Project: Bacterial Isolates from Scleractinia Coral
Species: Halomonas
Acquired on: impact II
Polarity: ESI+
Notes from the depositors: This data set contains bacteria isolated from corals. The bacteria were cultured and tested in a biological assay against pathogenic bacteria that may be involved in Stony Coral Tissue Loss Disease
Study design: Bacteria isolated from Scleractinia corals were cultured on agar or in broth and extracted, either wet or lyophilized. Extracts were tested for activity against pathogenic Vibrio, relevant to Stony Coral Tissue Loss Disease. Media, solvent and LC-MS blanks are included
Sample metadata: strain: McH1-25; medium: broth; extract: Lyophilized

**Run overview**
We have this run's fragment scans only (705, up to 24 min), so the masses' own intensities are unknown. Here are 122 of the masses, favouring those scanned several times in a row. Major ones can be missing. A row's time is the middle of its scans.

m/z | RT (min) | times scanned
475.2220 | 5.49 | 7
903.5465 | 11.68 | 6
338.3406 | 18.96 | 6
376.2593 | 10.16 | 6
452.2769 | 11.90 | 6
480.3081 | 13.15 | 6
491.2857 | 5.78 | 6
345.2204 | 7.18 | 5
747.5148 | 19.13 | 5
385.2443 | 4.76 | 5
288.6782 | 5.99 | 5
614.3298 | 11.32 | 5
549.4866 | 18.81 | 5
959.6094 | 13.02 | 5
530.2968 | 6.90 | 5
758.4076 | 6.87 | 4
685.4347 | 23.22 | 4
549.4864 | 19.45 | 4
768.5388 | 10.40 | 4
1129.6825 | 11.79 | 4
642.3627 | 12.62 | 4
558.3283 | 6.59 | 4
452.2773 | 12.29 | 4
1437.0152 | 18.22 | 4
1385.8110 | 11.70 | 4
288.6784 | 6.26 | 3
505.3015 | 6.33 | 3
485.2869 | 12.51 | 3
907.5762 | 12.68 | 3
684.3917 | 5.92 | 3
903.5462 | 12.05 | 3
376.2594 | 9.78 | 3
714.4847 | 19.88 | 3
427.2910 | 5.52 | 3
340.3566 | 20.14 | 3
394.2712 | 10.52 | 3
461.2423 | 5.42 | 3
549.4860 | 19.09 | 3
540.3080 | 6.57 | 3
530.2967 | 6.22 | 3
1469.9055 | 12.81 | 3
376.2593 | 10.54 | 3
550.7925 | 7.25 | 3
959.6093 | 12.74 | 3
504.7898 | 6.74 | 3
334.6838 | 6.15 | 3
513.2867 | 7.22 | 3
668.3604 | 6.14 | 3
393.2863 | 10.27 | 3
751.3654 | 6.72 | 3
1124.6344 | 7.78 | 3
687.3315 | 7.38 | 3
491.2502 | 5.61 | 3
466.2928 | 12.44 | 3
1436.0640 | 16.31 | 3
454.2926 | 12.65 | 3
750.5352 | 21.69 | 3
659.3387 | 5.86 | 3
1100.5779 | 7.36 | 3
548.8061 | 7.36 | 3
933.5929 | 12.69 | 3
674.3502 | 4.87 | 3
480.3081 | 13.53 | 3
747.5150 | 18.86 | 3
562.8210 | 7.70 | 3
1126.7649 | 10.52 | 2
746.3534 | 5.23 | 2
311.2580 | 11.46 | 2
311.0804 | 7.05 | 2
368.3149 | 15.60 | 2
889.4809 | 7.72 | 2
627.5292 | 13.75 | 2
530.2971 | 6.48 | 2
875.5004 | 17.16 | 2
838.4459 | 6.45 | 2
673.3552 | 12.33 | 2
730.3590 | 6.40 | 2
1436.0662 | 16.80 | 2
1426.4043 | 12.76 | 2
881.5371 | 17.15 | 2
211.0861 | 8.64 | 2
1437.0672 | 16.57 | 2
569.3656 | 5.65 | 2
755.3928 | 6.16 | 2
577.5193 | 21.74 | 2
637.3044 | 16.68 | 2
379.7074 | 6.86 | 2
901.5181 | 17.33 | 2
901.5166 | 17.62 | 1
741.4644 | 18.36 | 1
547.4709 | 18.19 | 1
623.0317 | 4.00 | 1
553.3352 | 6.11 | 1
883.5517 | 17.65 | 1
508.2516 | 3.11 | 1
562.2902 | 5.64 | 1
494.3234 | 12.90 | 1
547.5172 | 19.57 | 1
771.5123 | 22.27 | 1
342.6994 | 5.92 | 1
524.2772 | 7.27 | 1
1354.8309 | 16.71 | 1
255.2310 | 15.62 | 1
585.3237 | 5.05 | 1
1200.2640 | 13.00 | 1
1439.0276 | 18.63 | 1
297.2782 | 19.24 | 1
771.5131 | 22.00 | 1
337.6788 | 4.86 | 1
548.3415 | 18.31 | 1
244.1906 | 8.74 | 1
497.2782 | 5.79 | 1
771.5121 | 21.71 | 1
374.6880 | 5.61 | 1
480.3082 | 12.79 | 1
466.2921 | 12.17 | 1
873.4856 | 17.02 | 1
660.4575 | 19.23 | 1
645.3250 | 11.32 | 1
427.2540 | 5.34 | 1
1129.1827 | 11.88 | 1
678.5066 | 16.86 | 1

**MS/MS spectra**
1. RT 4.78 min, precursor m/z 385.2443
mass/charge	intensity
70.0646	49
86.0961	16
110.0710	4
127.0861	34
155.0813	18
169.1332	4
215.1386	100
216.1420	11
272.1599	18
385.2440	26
Likely formula C18H32N4O5 ([M+H]+, ion C18H33N4O5+). Confidence 1.00.
Chance of each structure for C18H32N4O5 [M+H]+: CC(C)CC(N)C(=O)NCC(=O)N1CCCC1C(=O)NC(C(=O)O)C(C)C (in silico) 0.11; CCC(C)C(N)C(=O)NCC(=O)N1CCCC1C(=O)NC(C(=O)O)C(C)C (in silico) 0.09; not listed 0.80
Assigned peaks: m/z 70.0646 C4H8N+; m/z 86.0961 C5H12N+; m/z 127.0861 C6H11N2O+; m/z 155.0813 C7H11N2O2+; m/z 215.1386 C10H19N2O3+; m/z 272.1599 C12H22N3O4+; m/z 385.2440 C18H33N4O5+ precursor

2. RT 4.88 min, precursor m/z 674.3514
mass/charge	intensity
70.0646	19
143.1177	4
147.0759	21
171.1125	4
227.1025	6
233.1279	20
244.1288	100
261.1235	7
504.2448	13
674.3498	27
[M+H]+ of C32H47N7O9; a weak lead is CC(N)C(=O)NC(C(=O)N1CCCC1C(=O)NC(Cc1ccc(O)cc1)C(=O)N1CCCC1C(=O)NC(CCC(N)=O)C(=O)O)C(C)C or something close to it. Confidence 0.56. Class: Carboxylic acids and derivatives.
Assigned peaks: m/z 70.0646 C4H8N+; m/z 143.1177 C7H15N2O+; m/z 147.0759 C5H11N2O3+; m/z 233.1279 C13H17N2O2+; m/z 261.1235 C14H17N2O3+; m/z 674.3498 C32H48N7O9+ precursor

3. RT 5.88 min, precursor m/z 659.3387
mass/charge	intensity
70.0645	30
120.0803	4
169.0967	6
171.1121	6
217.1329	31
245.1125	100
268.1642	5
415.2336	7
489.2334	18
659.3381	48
[M+H]+ of C32H46N6O9; probably CC(NC(=O)C(N)C(C)C)C(=O)N1CCCC1C(=O)NC(Cc1ccccc1)C(=O)N1CCCC1C(=O)NC(CCC(=O)O)C(=O)O or a near isomer. Confidence 0.73. Class: Carboxylic acids and derivatives.
Assigned peaks: m/z 70.0645 C4H8N+; m/z 169.0967 C8H13N2O2+; m/z 171.1121 C8H15N2O2+; m/z 217.1329 C13H17N2O+; m/z 268.1642 C13H22N3O3+; m/z 659.3381 C32H47N6O9+ precursor

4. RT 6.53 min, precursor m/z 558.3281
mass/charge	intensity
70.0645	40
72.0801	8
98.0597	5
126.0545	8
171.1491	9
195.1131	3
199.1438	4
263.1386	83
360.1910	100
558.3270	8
[M+H]+ of C29H43N5O6; probably CC(C)C(N)C(=O)NC(C(=O)N1CCCC1C(=O)N1CCCC1C(=O)NC(Cc1ccccc1)C(=O)O)C(C)C or a near isomer. Confidence 0.79.
Assigned peaks: m/z 70.0645 C4H8N+; m/z 72.0801 C4H10N+; m/z 98.0597 C5H8NO+; m/z 126.0545 C6H8NO2+; m/z 171.1491 C9H19N2O+; m/z 263.1386 C14H19N2O3+; m/z 360.1910 C19H26N3O4+; m/z 558.3270 C29H44N5O6+ precursor

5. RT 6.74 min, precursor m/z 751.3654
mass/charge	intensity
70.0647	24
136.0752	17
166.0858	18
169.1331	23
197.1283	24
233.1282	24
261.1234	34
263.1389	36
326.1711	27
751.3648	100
[M+H]+ of C38H50N6O10; probably CC(C)C(NC(=O)C1CCCN1C(=O)C(N)Cc1ccc(O)cc1)C(=O)NC(CCC(=O)O)C(=O)N1CCCC1C(=O)NC(Cc1ccccc1)C(=O)O or a near isomer. Confidence 0.71.
Assigned peaks: m/z 70.0647 C4H8N+; m/z 136.0752 C8H10NO+; m/z 166.0858 C9H12NO2+; m/z 169.1331 C9H17N2O+; m/z 197.1283 C10H17N2O2+; m/z 233.1282 C13H17N2O2+; m/z 261.1234 C14H17N2O3+; m/z 263.1389 C14H19N2O3+; m/z 751.3648 C38H51N6O10+ precursor

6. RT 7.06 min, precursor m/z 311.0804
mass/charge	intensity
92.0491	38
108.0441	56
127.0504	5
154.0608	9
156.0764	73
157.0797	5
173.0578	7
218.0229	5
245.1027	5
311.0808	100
Level 2: Sulfadimethoxine | C12H14N4O4S | [M+H]+ | COc1cc(NS(=O)(=O)c2ccc(N)cc2)nc(OC)n1 Stereochemistry is not determined.
Assigned peaks: m/z 92.0491 C6H6N+ (*c1ccc(N)cc1); m/z 108.0441 C6H6NO+; m/z 127.0504 C5H7N2O2+; m/z 154.0608 C6H8N3O2+ (*Nc1cc(OC)nc(OC)n1); m/z 156.0764 C6H10N3O2+ (*Nc1cc(OC)nc(OC)n1); m/z 218.0229 C6H8N3O4S+ (*S(=O)(=O)Nc1cc(OC)nc(OC)n1); m/z 245.1027 C12H13N4O2+; m/z 311.0808 C12H15N4O4S+ precursor

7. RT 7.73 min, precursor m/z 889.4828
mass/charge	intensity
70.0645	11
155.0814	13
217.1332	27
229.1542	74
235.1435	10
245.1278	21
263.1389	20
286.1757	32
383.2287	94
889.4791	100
[M+H]+ of C46H64N8O10; a weak lead is CCC(C)C(NC(=O)C1CCCN1C(=O)CNC(=O)C1CCCN1C(=O)C(Cc1ccccc1)NC(=O)C1CCCN1C(=O)C(Cc1ccc(O)cc1)NC(=O)C(N)C(C)C)C(=O)O or something close to it. Confidence 0.51.
Chance of each structure for C46H64N8O10 [M+H]+: CCC(C)C(NC(=O)C1CCCN1C(=O)CNC(=O)C1CCCN1C(=O)C(Cc1ccccc1)NC(=O)C1CCCN1C(=O)C(Cc1ccc(O)cc1)NC(=O)C(N)C(C)C)C(=O)O 0.37; CCC(C)C(NC(=O)C1CCCN1C(=O)CNC(=O)C1CCCN1C(=O)C(Cc1ccccc1)NC(=O)C1CCCN1C(=O)C(NC(=O)C(N)Cc1ccc(O)cc1)C(C)C)C(=O)O (in silico) 0.03; not listed 0.60
Assigned peaks: m/z 70.0645 C4H8N+; m/z 155.0814 C7H11N2O2+; m/z 217.1332 C13H17N2O+; m/z 229.1542 C11H21N2O3+; m/z 235.1435 C13H19N2O2+; m/z 245.1278 C14H17N2O2+; m/z 263.1389 C14H19N2O3+; m/z 889.4791 C46H65N8O10+ precursor

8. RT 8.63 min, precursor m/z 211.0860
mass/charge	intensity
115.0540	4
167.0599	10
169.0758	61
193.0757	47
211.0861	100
Likely 1-acetyl beta carboline, CC(=O)c1nccc2c1[nH]c1ccccc12 (C13H10N2O, [M+H]+). Confidence 0.74.
Chance of each structure for C13H10N2O [M+H]+: 1-acetyl beta carboline, CC(=O)c1nccc2c1[nH]c1ccccc12 0.74; 1-(3H-benzo[e]benzimidazol-2-yl)ethanone, CC(=O)c1nc2c(ccc3ccccc32)[nH]1 0.05; not listed 0.21
Assigned peaks: m/z 115.0540 C9H7+; m/z 167.0599 C11H7N2+; m/z 169.0758 C11H9N2+; m/z 193.0757 C13H9N2+; m/z 211.0861 C13H11N2O+ precursor

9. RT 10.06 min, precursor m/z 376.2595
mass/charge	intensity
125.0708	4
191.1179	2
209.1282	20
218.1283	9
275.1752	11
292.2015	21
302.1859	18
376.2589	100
Tentatively CC(C)(C)C(=O)Nc1cc(NC(=O)C(C)(C)C)cc(NC(=O)C(C)(C)C)c1 (C21H33N3O3, [M+H]+). Confidence 0.69. Class: Benzene and substituted derivatives.
Chance of each structure for C21H33N3O3 [M+H]+: CC(C)(C)C(=O)Nc1cc(NC(=O)C(C)(C)C)cc(NC(=O)C(C)(C)C)c1 0.69; not listed 0.31
Assigned peaks: m/z 125.0708 C6H9N2O+; m/z 191.1179 C11H15N2O+; m/z 209.1282 C11H17N2O2+; m/z 218.1283 C12H16N3O+; m/z 275.1752 C16H23N2O2+; m/z 292.2015 C16H26N3O2+; m/z 302.1859 C17H24N3O2+; m/z 376.2589 C21H34N3O3+ precursor

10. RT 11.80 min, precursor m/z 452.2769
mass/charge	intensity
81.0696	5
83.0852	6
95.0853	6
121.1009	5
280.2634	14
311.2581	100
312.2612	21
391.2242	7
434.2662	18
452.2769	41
Lipid: LPE 16:1 (C21H42NO7P, [M+H]+). Double-bond position and branching are not determined.
Assigned peaks: m/z 81.0696 C6H9+; m/z 83.0852 C6H11+; m/z 95.0853 C7H11+; m/z 121.1009 C9H13+; m/z 280.2634 C18H34NO+; m/z 311.2581 C19H35O3+; m/z 391.2242 C19H36O6P+; m/z 434.2662 C21H41NO6P+; m/z 452.2769 C21H43NO7P+ precursor

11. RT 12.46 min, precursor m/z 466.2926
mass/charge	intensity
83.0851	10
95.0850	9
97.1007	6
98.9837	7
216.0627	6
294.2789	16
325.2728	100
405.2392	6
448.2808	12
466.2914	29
LPE 17:1, C22H44NO7P, [M+H]+; lysophosphatidylethanolamine by its class-specific fragments. Double-bond position and branching are not determined.
Assigned peaks: m/z 83.0851 C6H11+; m/z 95.0850 C7H11+; m/z 97.1007 C7H13+; m/z 98.9837 H4O4P+; m/z 216.0627 C5H15NO6P+; m/z 294.2789 C19H36NO+; m/z 325.2728 C20H37O3+; m/z 405.2392 C20H38O6P+; m/z 448.2808 C22H43NO6P+; m/z 466.2914 C22H45NO7P+ precursor

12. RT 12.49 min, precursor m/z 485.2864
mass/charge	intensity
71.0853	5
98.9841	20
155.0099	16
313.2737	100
Probably LPG 16:0, C22H45O9P, as [M+H]+. Confidence 0.81.
Assigned peaks: m/z 71.0853 C5H11+; m/z 98.9841 H4O4P+; m/z 155.0099 C3H8O5P+; m/z 313.2737 C19H37O3+

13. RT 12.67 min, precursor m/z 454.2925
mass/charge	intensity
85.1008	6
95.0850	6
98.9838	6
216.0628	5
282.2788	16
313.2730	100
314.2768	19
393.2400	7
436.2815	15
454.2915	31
LPE 16:0, C21H44NO7P, [M+H]+; lysophosphatidylethanolamine by its class-specific fragments. Branching and the place of the chain on the backbone are not determined.
Assigned peaks: m/z 85.1008 C6H13+; m/z 95.0850 C7H11+; m/z 98.9838 H4O4P+; m/z 216.0628 C5H15NO6P+; m/z 282.2788 C18H36NO+; m/z 313.2730 C19H37O3+; m/z 393.2400 C19H38O6P+; m/z 436.2815 C21H43NO6P+; m/z 454.2915 C21H45NO7P+ precursor

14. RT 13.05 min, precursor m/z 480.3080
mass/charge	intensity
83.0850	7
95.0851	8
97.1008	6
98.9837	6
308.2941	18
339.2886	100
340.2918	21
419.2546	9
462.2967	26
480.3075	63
lysophosphatidylethanolamine; LPE 18:1; C23H46NO7P; [M+H]+. Double-bond position and branching are not determined.
Assigned peaks: m/z 83.0850 C6H11+; m/z 95.0851 C7H11+; m/z 97.1008 C7H13+; m/z 98.9837 H4O4P+; m/z 308.2941 C20H38NO+; m/z 339.2886 C21H39O3+; m/z 419.2546 C21H40O6P+; m/z 462.2967 C23H45NO6P+; m/z 480.3075 C23H47NO7P+ precursor

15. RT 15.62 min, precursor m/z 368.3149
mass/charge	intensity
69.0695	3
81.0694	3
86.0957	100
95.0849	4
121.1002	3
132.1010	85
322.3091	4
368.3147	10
FA 16:1 amide of leucine, C22H41NO3, [M+H]+ (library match).
Assigned peaks: m/z 81.0694 C6H9+; m/z 86.0957 C5H12N+; m/z 95.0849 C7H11+; m/z 121.1002 C9H13+; m/z 132.1010 C6H14NO2+; m/z 322.3091 C21H40NO+; m/z 368.3147 C22H42NO3+ precursor

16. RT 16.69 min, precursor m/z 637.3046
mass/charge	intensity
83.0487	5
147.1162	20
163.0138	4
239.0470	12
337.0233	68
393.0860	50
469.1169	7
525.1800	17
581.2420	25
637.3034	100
Tentatively CC(C)(C)c1ccc(OP2(=O)OCC3(CO2)COP(=O)(Oc2ccc(C(C)(C)C)cc2C(C)(C)C)OC3)c(C(C)(C)C)c1 (C33H50O8P2, [M+H]+). Confidence 0.64.
Chance of each structure for C33H50O8P2 [M+H]+: CC(C)(C)c1ccc(OP2(=O)OCC3(CO2)COP(=O)(Oc2ccc(C(C)(C)C)cc2C(C)(C)C)OC3)c(C(C)(C)C)c1 0.64; not listed 0.36
Assigned peaks: m/z 83.0487 C5H7O+; m/z 147.1162 C11H15+; m/z 163.0138 C5H8O4P+; m/z 393.0860 C15H23O8P2+; m/z 469.1169 C21H27O8P2+; m/z 525.1800 C25H35O8P2+; m/z 581.2420 C29H43O8P2+; m/z 637.3034 C33H51O8P2+ precursor

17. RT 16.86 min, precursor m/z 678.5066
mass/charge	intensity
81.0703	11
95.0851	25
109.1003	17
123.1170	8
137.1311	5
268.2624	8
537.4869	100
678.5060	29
Level 3: PE 31:0 | C36H72NO8P | [M+H]+. Only the total of carbons and double bonds is known.
Assigned peaks: m/z 81.0703 C6H9+; m/z 95.0851 C7H11+; m/z 109.1003 C8H13+; m/z 123.1170 C9H15+; m/z 137.1311 C10H17+; m/z 268.2624 C17H34NO+; m/z 537.4869 C34H65O4+; m/z 678.5060 C36H73NO8P+ precursor

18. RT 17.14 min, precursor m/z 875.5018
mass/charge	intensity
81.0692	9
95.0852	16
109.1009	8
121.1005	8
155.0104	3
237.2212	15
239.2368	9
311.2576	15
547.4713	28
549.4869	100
[M+H]+ of C41H80O15P2; a weak lead is CCCCCCC=CCCCCCCCC(=O)OC(COC(=O)CCCCCCCCCCCCCCC)COP(=O)(O)OCC(O)COP(=O)(O)OCC(O)CO or something close to it. Confidence 0.69.
Assigned peaks: m/z 81.0692 C6H9+; m/z 95.0852 C7H11+; m/z 109.1009 C8H13+; m/z 121.1005 C9H13+; m/z 237.2212 C16H29O+; m/z 239.2368 C16H31O+; m/z 311.2576 C19H35O3+

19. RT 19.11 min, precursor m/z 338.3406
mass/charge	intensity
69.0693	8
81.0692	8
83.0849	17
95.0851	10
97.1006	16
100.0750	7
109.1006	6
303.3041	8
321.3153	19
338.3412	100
Tentative: FA 22:1 amide (C22H43NO, [M+H]+). The chain is known only by its carbons and double bonds.
Assigned peaks: m/z 69.0693 C5H9+; m/z 81.0692 C6H9+; m/z 83.0849 C6H11+; m/z 95.0851 C7H11+; m/z 97.1006 C7H13+; m/z 100.0750 C5H10NO+; m/z 109.1006 C8H13+; m/z 303.3041 C22H39+; m/z 321.3153 C22H41O+; m/z 338.3412 C22H44NO+ precursor

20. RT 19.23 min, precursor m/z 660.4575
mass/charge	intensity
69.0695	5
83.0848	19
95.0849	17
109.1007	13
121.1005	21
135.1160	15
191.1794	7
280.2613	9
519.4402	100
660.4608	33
[M+H]+ of PE 30:2, C35H66NO8P (rule-based lipid annotation). Only the total of carbons and double bonds is known.
Assigned peaks: m/z 69.0695 C5H9+; m/z 83.0848 C6H11+; m/z 95.0849 C7H11+; m/z 109.1007 C8H13+; m/z 121.1005 C9H13+; m/z 135.1160 C10H15+; m/z 191.1794 C14H23+; m/z 280.2613 C18H34NO+; m/z 519.4402 C33H59O4+; m/z 660.4608 C35H67NO8P+ precursor

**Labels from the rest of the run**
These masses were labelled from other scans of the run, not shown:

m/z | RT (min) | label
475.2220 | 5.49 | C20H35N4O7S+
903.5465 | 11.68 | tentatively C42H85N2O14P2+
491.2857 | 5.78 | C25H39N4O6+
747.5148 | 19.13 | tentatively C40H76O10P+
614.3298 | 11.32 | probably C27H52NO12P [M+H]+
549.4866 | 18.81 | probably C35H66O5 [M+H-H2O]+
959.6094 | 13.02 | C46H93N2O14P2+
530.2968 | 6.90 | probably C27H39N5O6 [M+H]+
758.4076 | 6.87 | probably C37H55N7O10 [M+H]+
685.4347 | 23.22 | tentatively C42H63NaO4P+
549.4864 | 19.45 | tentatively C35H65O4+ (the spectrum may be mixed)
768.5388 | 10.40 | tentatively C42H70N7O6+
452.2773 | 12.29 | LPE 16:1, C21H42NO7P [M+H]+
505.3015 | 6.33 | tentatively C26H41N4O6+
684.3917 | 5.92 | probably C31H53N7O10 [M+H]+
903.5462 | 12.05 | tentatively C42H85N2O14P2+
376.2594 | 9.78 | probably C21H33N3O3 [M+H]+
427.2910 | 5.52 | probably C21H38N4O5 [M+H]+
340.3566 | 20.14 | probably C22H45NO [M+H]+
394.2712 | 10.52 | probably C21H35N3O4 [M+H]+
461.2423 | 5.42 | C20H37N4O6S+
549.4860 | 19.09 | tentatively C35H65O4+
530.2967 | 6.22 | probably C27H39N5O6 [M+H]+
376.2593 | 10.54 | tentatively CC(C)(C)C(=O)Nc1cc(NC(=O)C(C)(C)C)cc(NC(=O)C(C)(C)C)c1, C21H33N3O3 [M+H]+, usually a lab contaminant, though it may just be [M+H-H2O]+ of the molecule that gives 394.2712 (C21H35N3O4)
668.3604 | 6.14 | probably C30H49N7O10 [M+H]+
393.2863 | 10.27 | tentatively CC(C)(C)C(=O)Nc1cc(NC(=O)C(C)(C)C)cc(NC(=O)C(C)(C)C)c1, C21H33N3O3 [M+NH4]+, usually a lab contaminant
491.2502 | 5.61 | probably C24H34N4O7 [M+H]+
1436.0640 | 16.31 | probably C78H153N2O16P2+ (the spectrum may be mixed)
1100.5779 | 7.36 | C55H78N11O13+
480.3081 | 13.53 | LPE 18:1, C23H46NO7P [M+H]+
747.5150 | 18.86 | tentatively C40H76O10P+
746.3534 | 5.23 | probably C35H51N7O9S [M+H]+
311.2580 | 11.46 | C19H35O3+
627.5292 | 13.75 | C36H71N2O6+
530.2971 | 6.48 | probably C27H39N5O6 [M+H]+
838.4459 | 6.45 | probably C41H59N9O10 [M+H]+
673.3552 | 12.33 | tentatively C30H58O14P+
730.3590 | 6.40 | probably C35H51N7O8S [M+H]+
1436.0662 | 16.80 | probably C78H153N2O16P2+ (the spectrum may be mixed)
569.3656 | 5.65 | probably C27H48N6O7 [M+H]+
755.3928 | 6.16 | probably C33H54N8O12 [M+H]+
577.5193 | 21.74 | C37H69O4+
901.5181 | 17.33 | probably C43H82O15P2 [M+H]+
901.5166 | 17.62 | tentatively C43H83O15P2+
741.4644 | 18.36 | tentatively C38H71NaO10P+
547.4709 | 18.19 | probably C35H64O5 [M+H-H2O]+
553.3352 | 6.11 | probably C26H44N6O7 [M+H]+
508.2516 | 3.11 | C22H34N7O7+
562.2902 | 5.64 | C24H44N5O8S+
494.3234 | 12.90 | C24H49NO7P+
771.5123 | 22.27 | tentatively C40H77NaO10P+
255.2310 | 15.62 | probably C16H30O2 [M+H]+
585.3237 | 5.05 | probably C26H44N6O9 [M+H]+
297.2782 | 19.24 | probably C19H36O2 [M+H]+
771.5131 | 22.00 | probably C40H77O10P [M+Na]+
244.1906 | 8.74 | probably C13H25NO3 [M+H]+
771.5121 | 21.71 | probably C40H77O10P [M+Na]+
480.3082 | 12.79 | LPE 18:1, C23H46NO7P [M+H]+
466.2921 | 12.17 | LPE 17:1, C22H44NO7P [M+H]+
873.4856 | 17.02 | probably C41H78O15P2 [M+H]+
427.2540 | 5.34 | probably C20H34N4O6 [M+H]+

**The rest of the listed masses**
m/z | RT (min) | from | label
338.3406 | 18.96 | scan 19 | tentatively FA 22:1 amide or an isomer, C22H43NO [M+H]+, usually a lab contaminant
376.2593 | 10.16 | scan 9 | tentatively CC(C)(C)C(=O)Nc1cc(NC(=O)C(C)(C)C)cc(NC(=O)C(C)(C)C)c1, C21H33N3O3 [M+H]+, usually a lab contaminant
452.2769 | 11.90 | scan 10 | LPE 16:1, C21H42NO7P [M+H]+
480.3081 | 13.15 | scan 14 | LPE 18:1, C23H46NO7P [M+H]+
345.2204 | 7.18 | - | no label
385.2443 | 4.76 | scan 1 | probably C18H32N4O5 [M+H]+
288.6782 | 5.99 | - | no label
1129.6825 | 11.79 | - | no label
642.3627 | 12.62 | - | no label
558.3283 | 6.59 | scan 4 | likely CC(C)C(N)C(=O)NC(C(=O)N1CCCC1C(=O)N1CCCC1C(=O)NC(Cc1ccccc1)C(=O)O)C(C)C or an isomer, C29H43N5O6 [M+H]+
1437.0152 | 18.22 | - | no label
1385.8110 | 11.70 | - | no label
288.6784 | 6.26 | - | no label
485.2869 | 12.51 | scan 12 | likely LPG 16:0, C22H45O9P [M+H]+
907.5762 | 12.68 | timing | probably [2M+H]+ of the molecule that gives 454.2926 (LPE 16:0)
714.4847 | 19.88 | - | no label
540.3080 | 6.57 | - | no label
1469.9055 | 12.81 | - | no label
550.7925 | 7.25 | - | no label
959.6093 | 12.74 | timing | probably [2M+H]+ of the molecule that gives 480.3082 (LPE 18:1)
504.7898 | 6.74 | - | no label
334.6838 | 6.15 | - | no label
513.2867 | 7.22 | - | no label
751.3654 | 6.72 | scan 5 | likely CC(C)C(NC(=O)C1CCCN1C(=O)C(N)Cc1ccc(O)cc1)C(=O)NC(CCC(=O)O)C(=O)N1CCCC1C(=O)NC(Cc1ccccc1)C(=O)O or an isomer, C38H50N6O10 [M+H]+
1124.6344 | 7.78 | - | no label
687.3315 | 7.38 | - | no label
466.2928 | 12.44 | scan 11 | LPE 17:1, C22H44NO7P [M+H]+
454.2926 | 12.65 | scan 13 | LPE 16:0, C21H44NO7P [M+H]+
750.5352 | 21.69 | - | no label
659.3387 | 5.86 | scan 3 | likely CC(NC(=O)C(N)C(C)C)C(=O)N1CCCC1C(=O)NC(Cc1ccccc1)C(=O)N1CCCC1C(=O)NC(CCC(=O)O)C(=O)O or an isomer, C32H46N6O9 [M+H]+
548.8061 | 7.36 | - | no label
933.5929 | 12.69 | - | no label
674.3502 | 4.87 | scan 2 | tentatively CC(N)C(=O)NC(C(=O)N1CCCC1C(=O)NC(Cc1ccc(O)cc1)C(=O)N1CCCC1C(=O)NC(CCC(N)=O)C(=O)O)C(C)C or an isomer, C32H47N7O9 [M+H]+
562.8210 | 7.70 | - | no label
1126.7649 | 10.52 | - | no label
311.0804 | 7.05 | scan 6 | putatively Sulfadimethoxine, C12H14N4O4S [M+H]+, often an added standard
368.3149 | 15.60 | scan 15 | putatively FA 16:1 amide of leucine, C22H41NO3 [M+H]+
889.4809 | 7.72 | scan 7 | tentatively CCC(C)C(NC(=O)C1CCCN1C(=O)CNC(=O)C1CCCN1C(=O)C(Cc1ccccc1)NC(=O)C1CCCN1C(=O)C(Cc1ccc(O)cc1)NC(=O)C(N)C(C)C)C(=O)O or an isomer, C46H64N8O10 [M+H]+
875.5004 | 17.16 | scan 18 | tentatively CCCCCCC=CCCCCCCCC(=O)OC(COC(=O)CCCCCCCCCCCCCCC)COP(=O)(O)OCC(O)COP(=O)(O)OCC(O)CO or an isomer, C41H80O15P2 [M+H]+
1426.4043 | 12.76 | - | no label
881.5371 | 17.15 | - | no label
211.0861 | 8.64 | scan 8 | likely 1-acetyl beta carboline, C13H10N2O [M+H]+
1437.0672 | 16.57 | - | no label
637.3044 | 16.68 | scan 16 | tentatively CC(C)(C)c1ccc(OP2(=O)OCC3(CO2)COP(=O)(Oc2ccc(C(C)(C)C)cc2C(C)(C)C)OC3)c(C(C)(C)C)c1, C33H50O8P2 [M+H]+, usually a lab contaminant
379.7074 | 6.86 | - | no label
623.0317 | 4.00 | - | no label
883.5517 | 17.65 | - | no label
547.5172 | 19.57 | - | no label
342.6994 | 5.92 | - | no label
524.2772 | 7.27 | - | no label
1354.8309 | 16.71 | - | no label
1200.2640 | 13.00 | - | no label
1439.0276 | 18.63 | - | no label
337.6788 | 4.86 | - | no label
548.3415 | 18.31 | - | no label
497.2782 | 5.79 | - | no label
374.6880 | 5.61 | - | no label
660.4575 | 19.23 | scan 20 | PE 30:2, C35H66NO8P [M+H]+
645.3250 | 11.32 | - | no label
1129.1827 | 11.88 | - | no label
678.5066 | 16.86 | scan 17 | PE 31:0, C36H72NO8P [M+H]+

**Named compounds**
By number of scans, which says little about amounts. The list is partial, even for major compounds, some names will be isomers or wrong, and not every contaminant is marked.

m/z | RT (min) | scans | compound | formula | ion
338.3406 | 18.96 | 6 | tentatively FA 22:1 amide or an isomer, usually a lab contaminant | C22H43NO | [M+H]+
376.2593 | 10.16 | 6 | tentatively CC(C)(C)C(=O)Nc1cc(NC(=O)C(C)(C)C)cc(NC(=O)C(C)(C)C)c1, usually a lab contaminant | C21H33N3O3 | [M+H]+
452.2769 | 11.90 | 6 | LPE 16:1 | C21H42NO7P | [M+H]+
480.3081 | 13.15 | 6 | LPE 18:1 | C23H46NO7P | [M+H]+
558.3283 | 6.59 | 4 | likely CC(C)C(N)C(=O)NC(C(=O)N1CCCC1C(=O)N1CCCC1C(=O)NC(Cc1ccccc1)C(=O)O)C(C)C or an isomer | C29H43N5O6 | [M+H]+
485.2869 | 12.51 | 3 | likely LPG 16:0 | C22H45O9P | [M+H]+
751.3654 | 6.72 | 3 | likely CC(C)C(NC(=O)C1CCCN1C(=O)C(N)Cc1ccc(O)cc1)C(=O)NC(CCC(=O)O)C(=O)N1CCCC1C(=O)NC(Cc1ccccc1)C(=O)O or an isomer | C38H50N6O10 | [M+H]+
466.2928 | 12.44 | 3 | LPE 17:1 | C22H44NO7P | [M+H]+
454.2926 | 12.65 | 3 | LPE 16:0 | C21H44NO7P | [M+H]+
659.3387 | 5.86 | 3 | likely CC(NC(=O)C(N)C(C)C)C(=O)N1CCCC1C(=O)NC(Cc1ccccc1)C(=O)N1CCCC1C(=O)NC(CCC(=O)O)C(=O)O or an isomer | C32H46N6O9 | [M+H]+
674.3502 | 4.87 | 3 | tentatively CC(N)C(=O)NC(C(=O)N1CCCC1C(=O)NC(Cc1ccc(O)cc1)C(=O)N1CCCC1C(=O)NC(CCC(N)=O)C(=O)O)C(C)C or an isomer | C32H47N7O9 | [M+H]+
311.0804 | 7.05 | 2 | putatively Sulfadimethoxine, often an added standard | C12H14N4O4S | [M+H]+
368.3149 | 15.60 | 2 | putatively FA 16:1 amide of leucine | C22H41NO3 | [M+H]+
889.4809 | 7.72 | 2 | tentatively CCC(C)C(NC(=O)C1CCCN1C(=O)CNC(=O)C1CCCN1C(=O)C(Cc1ccccc1)NC(=O)C1CCCN1C(=O)C(Cc1ccc(O)cc1)NC(=O)C(N)C(C)C)C(=O)O or an isomer | C46H64N8O10 | [M+H]+
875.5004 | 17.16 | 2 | tentatively CCCCCCC=CCCCCCCCC(=O)OC(COC(=O)CCCCCCCCCCCCCCC)COP(=O)(O)OCC(O)COP(=O)(O)OCC(O)CO or an isomer | C41H80O15P2 | [M+H]+
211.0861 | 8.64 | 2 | likely 1-acetyl beta carboline | C13H10N2O | [M+H]+
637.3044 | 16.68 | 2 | tentatively CC(C)(C)c1ccc(OP2(=O)OCC3(CO2)COP(=O)(Oc2ccc(C(C)(C)C)cc2C(C)(C)C)OC3)c(C(C)(C)C)c1, usually a lab contaminant | C33H50O8P2 | [M+H]+
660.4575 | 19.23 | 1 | PE 30:2 | C35H66NO8P | [M+H]+
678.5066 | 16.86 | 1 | PE 31:0 | C36H72NO8P | [M+H]+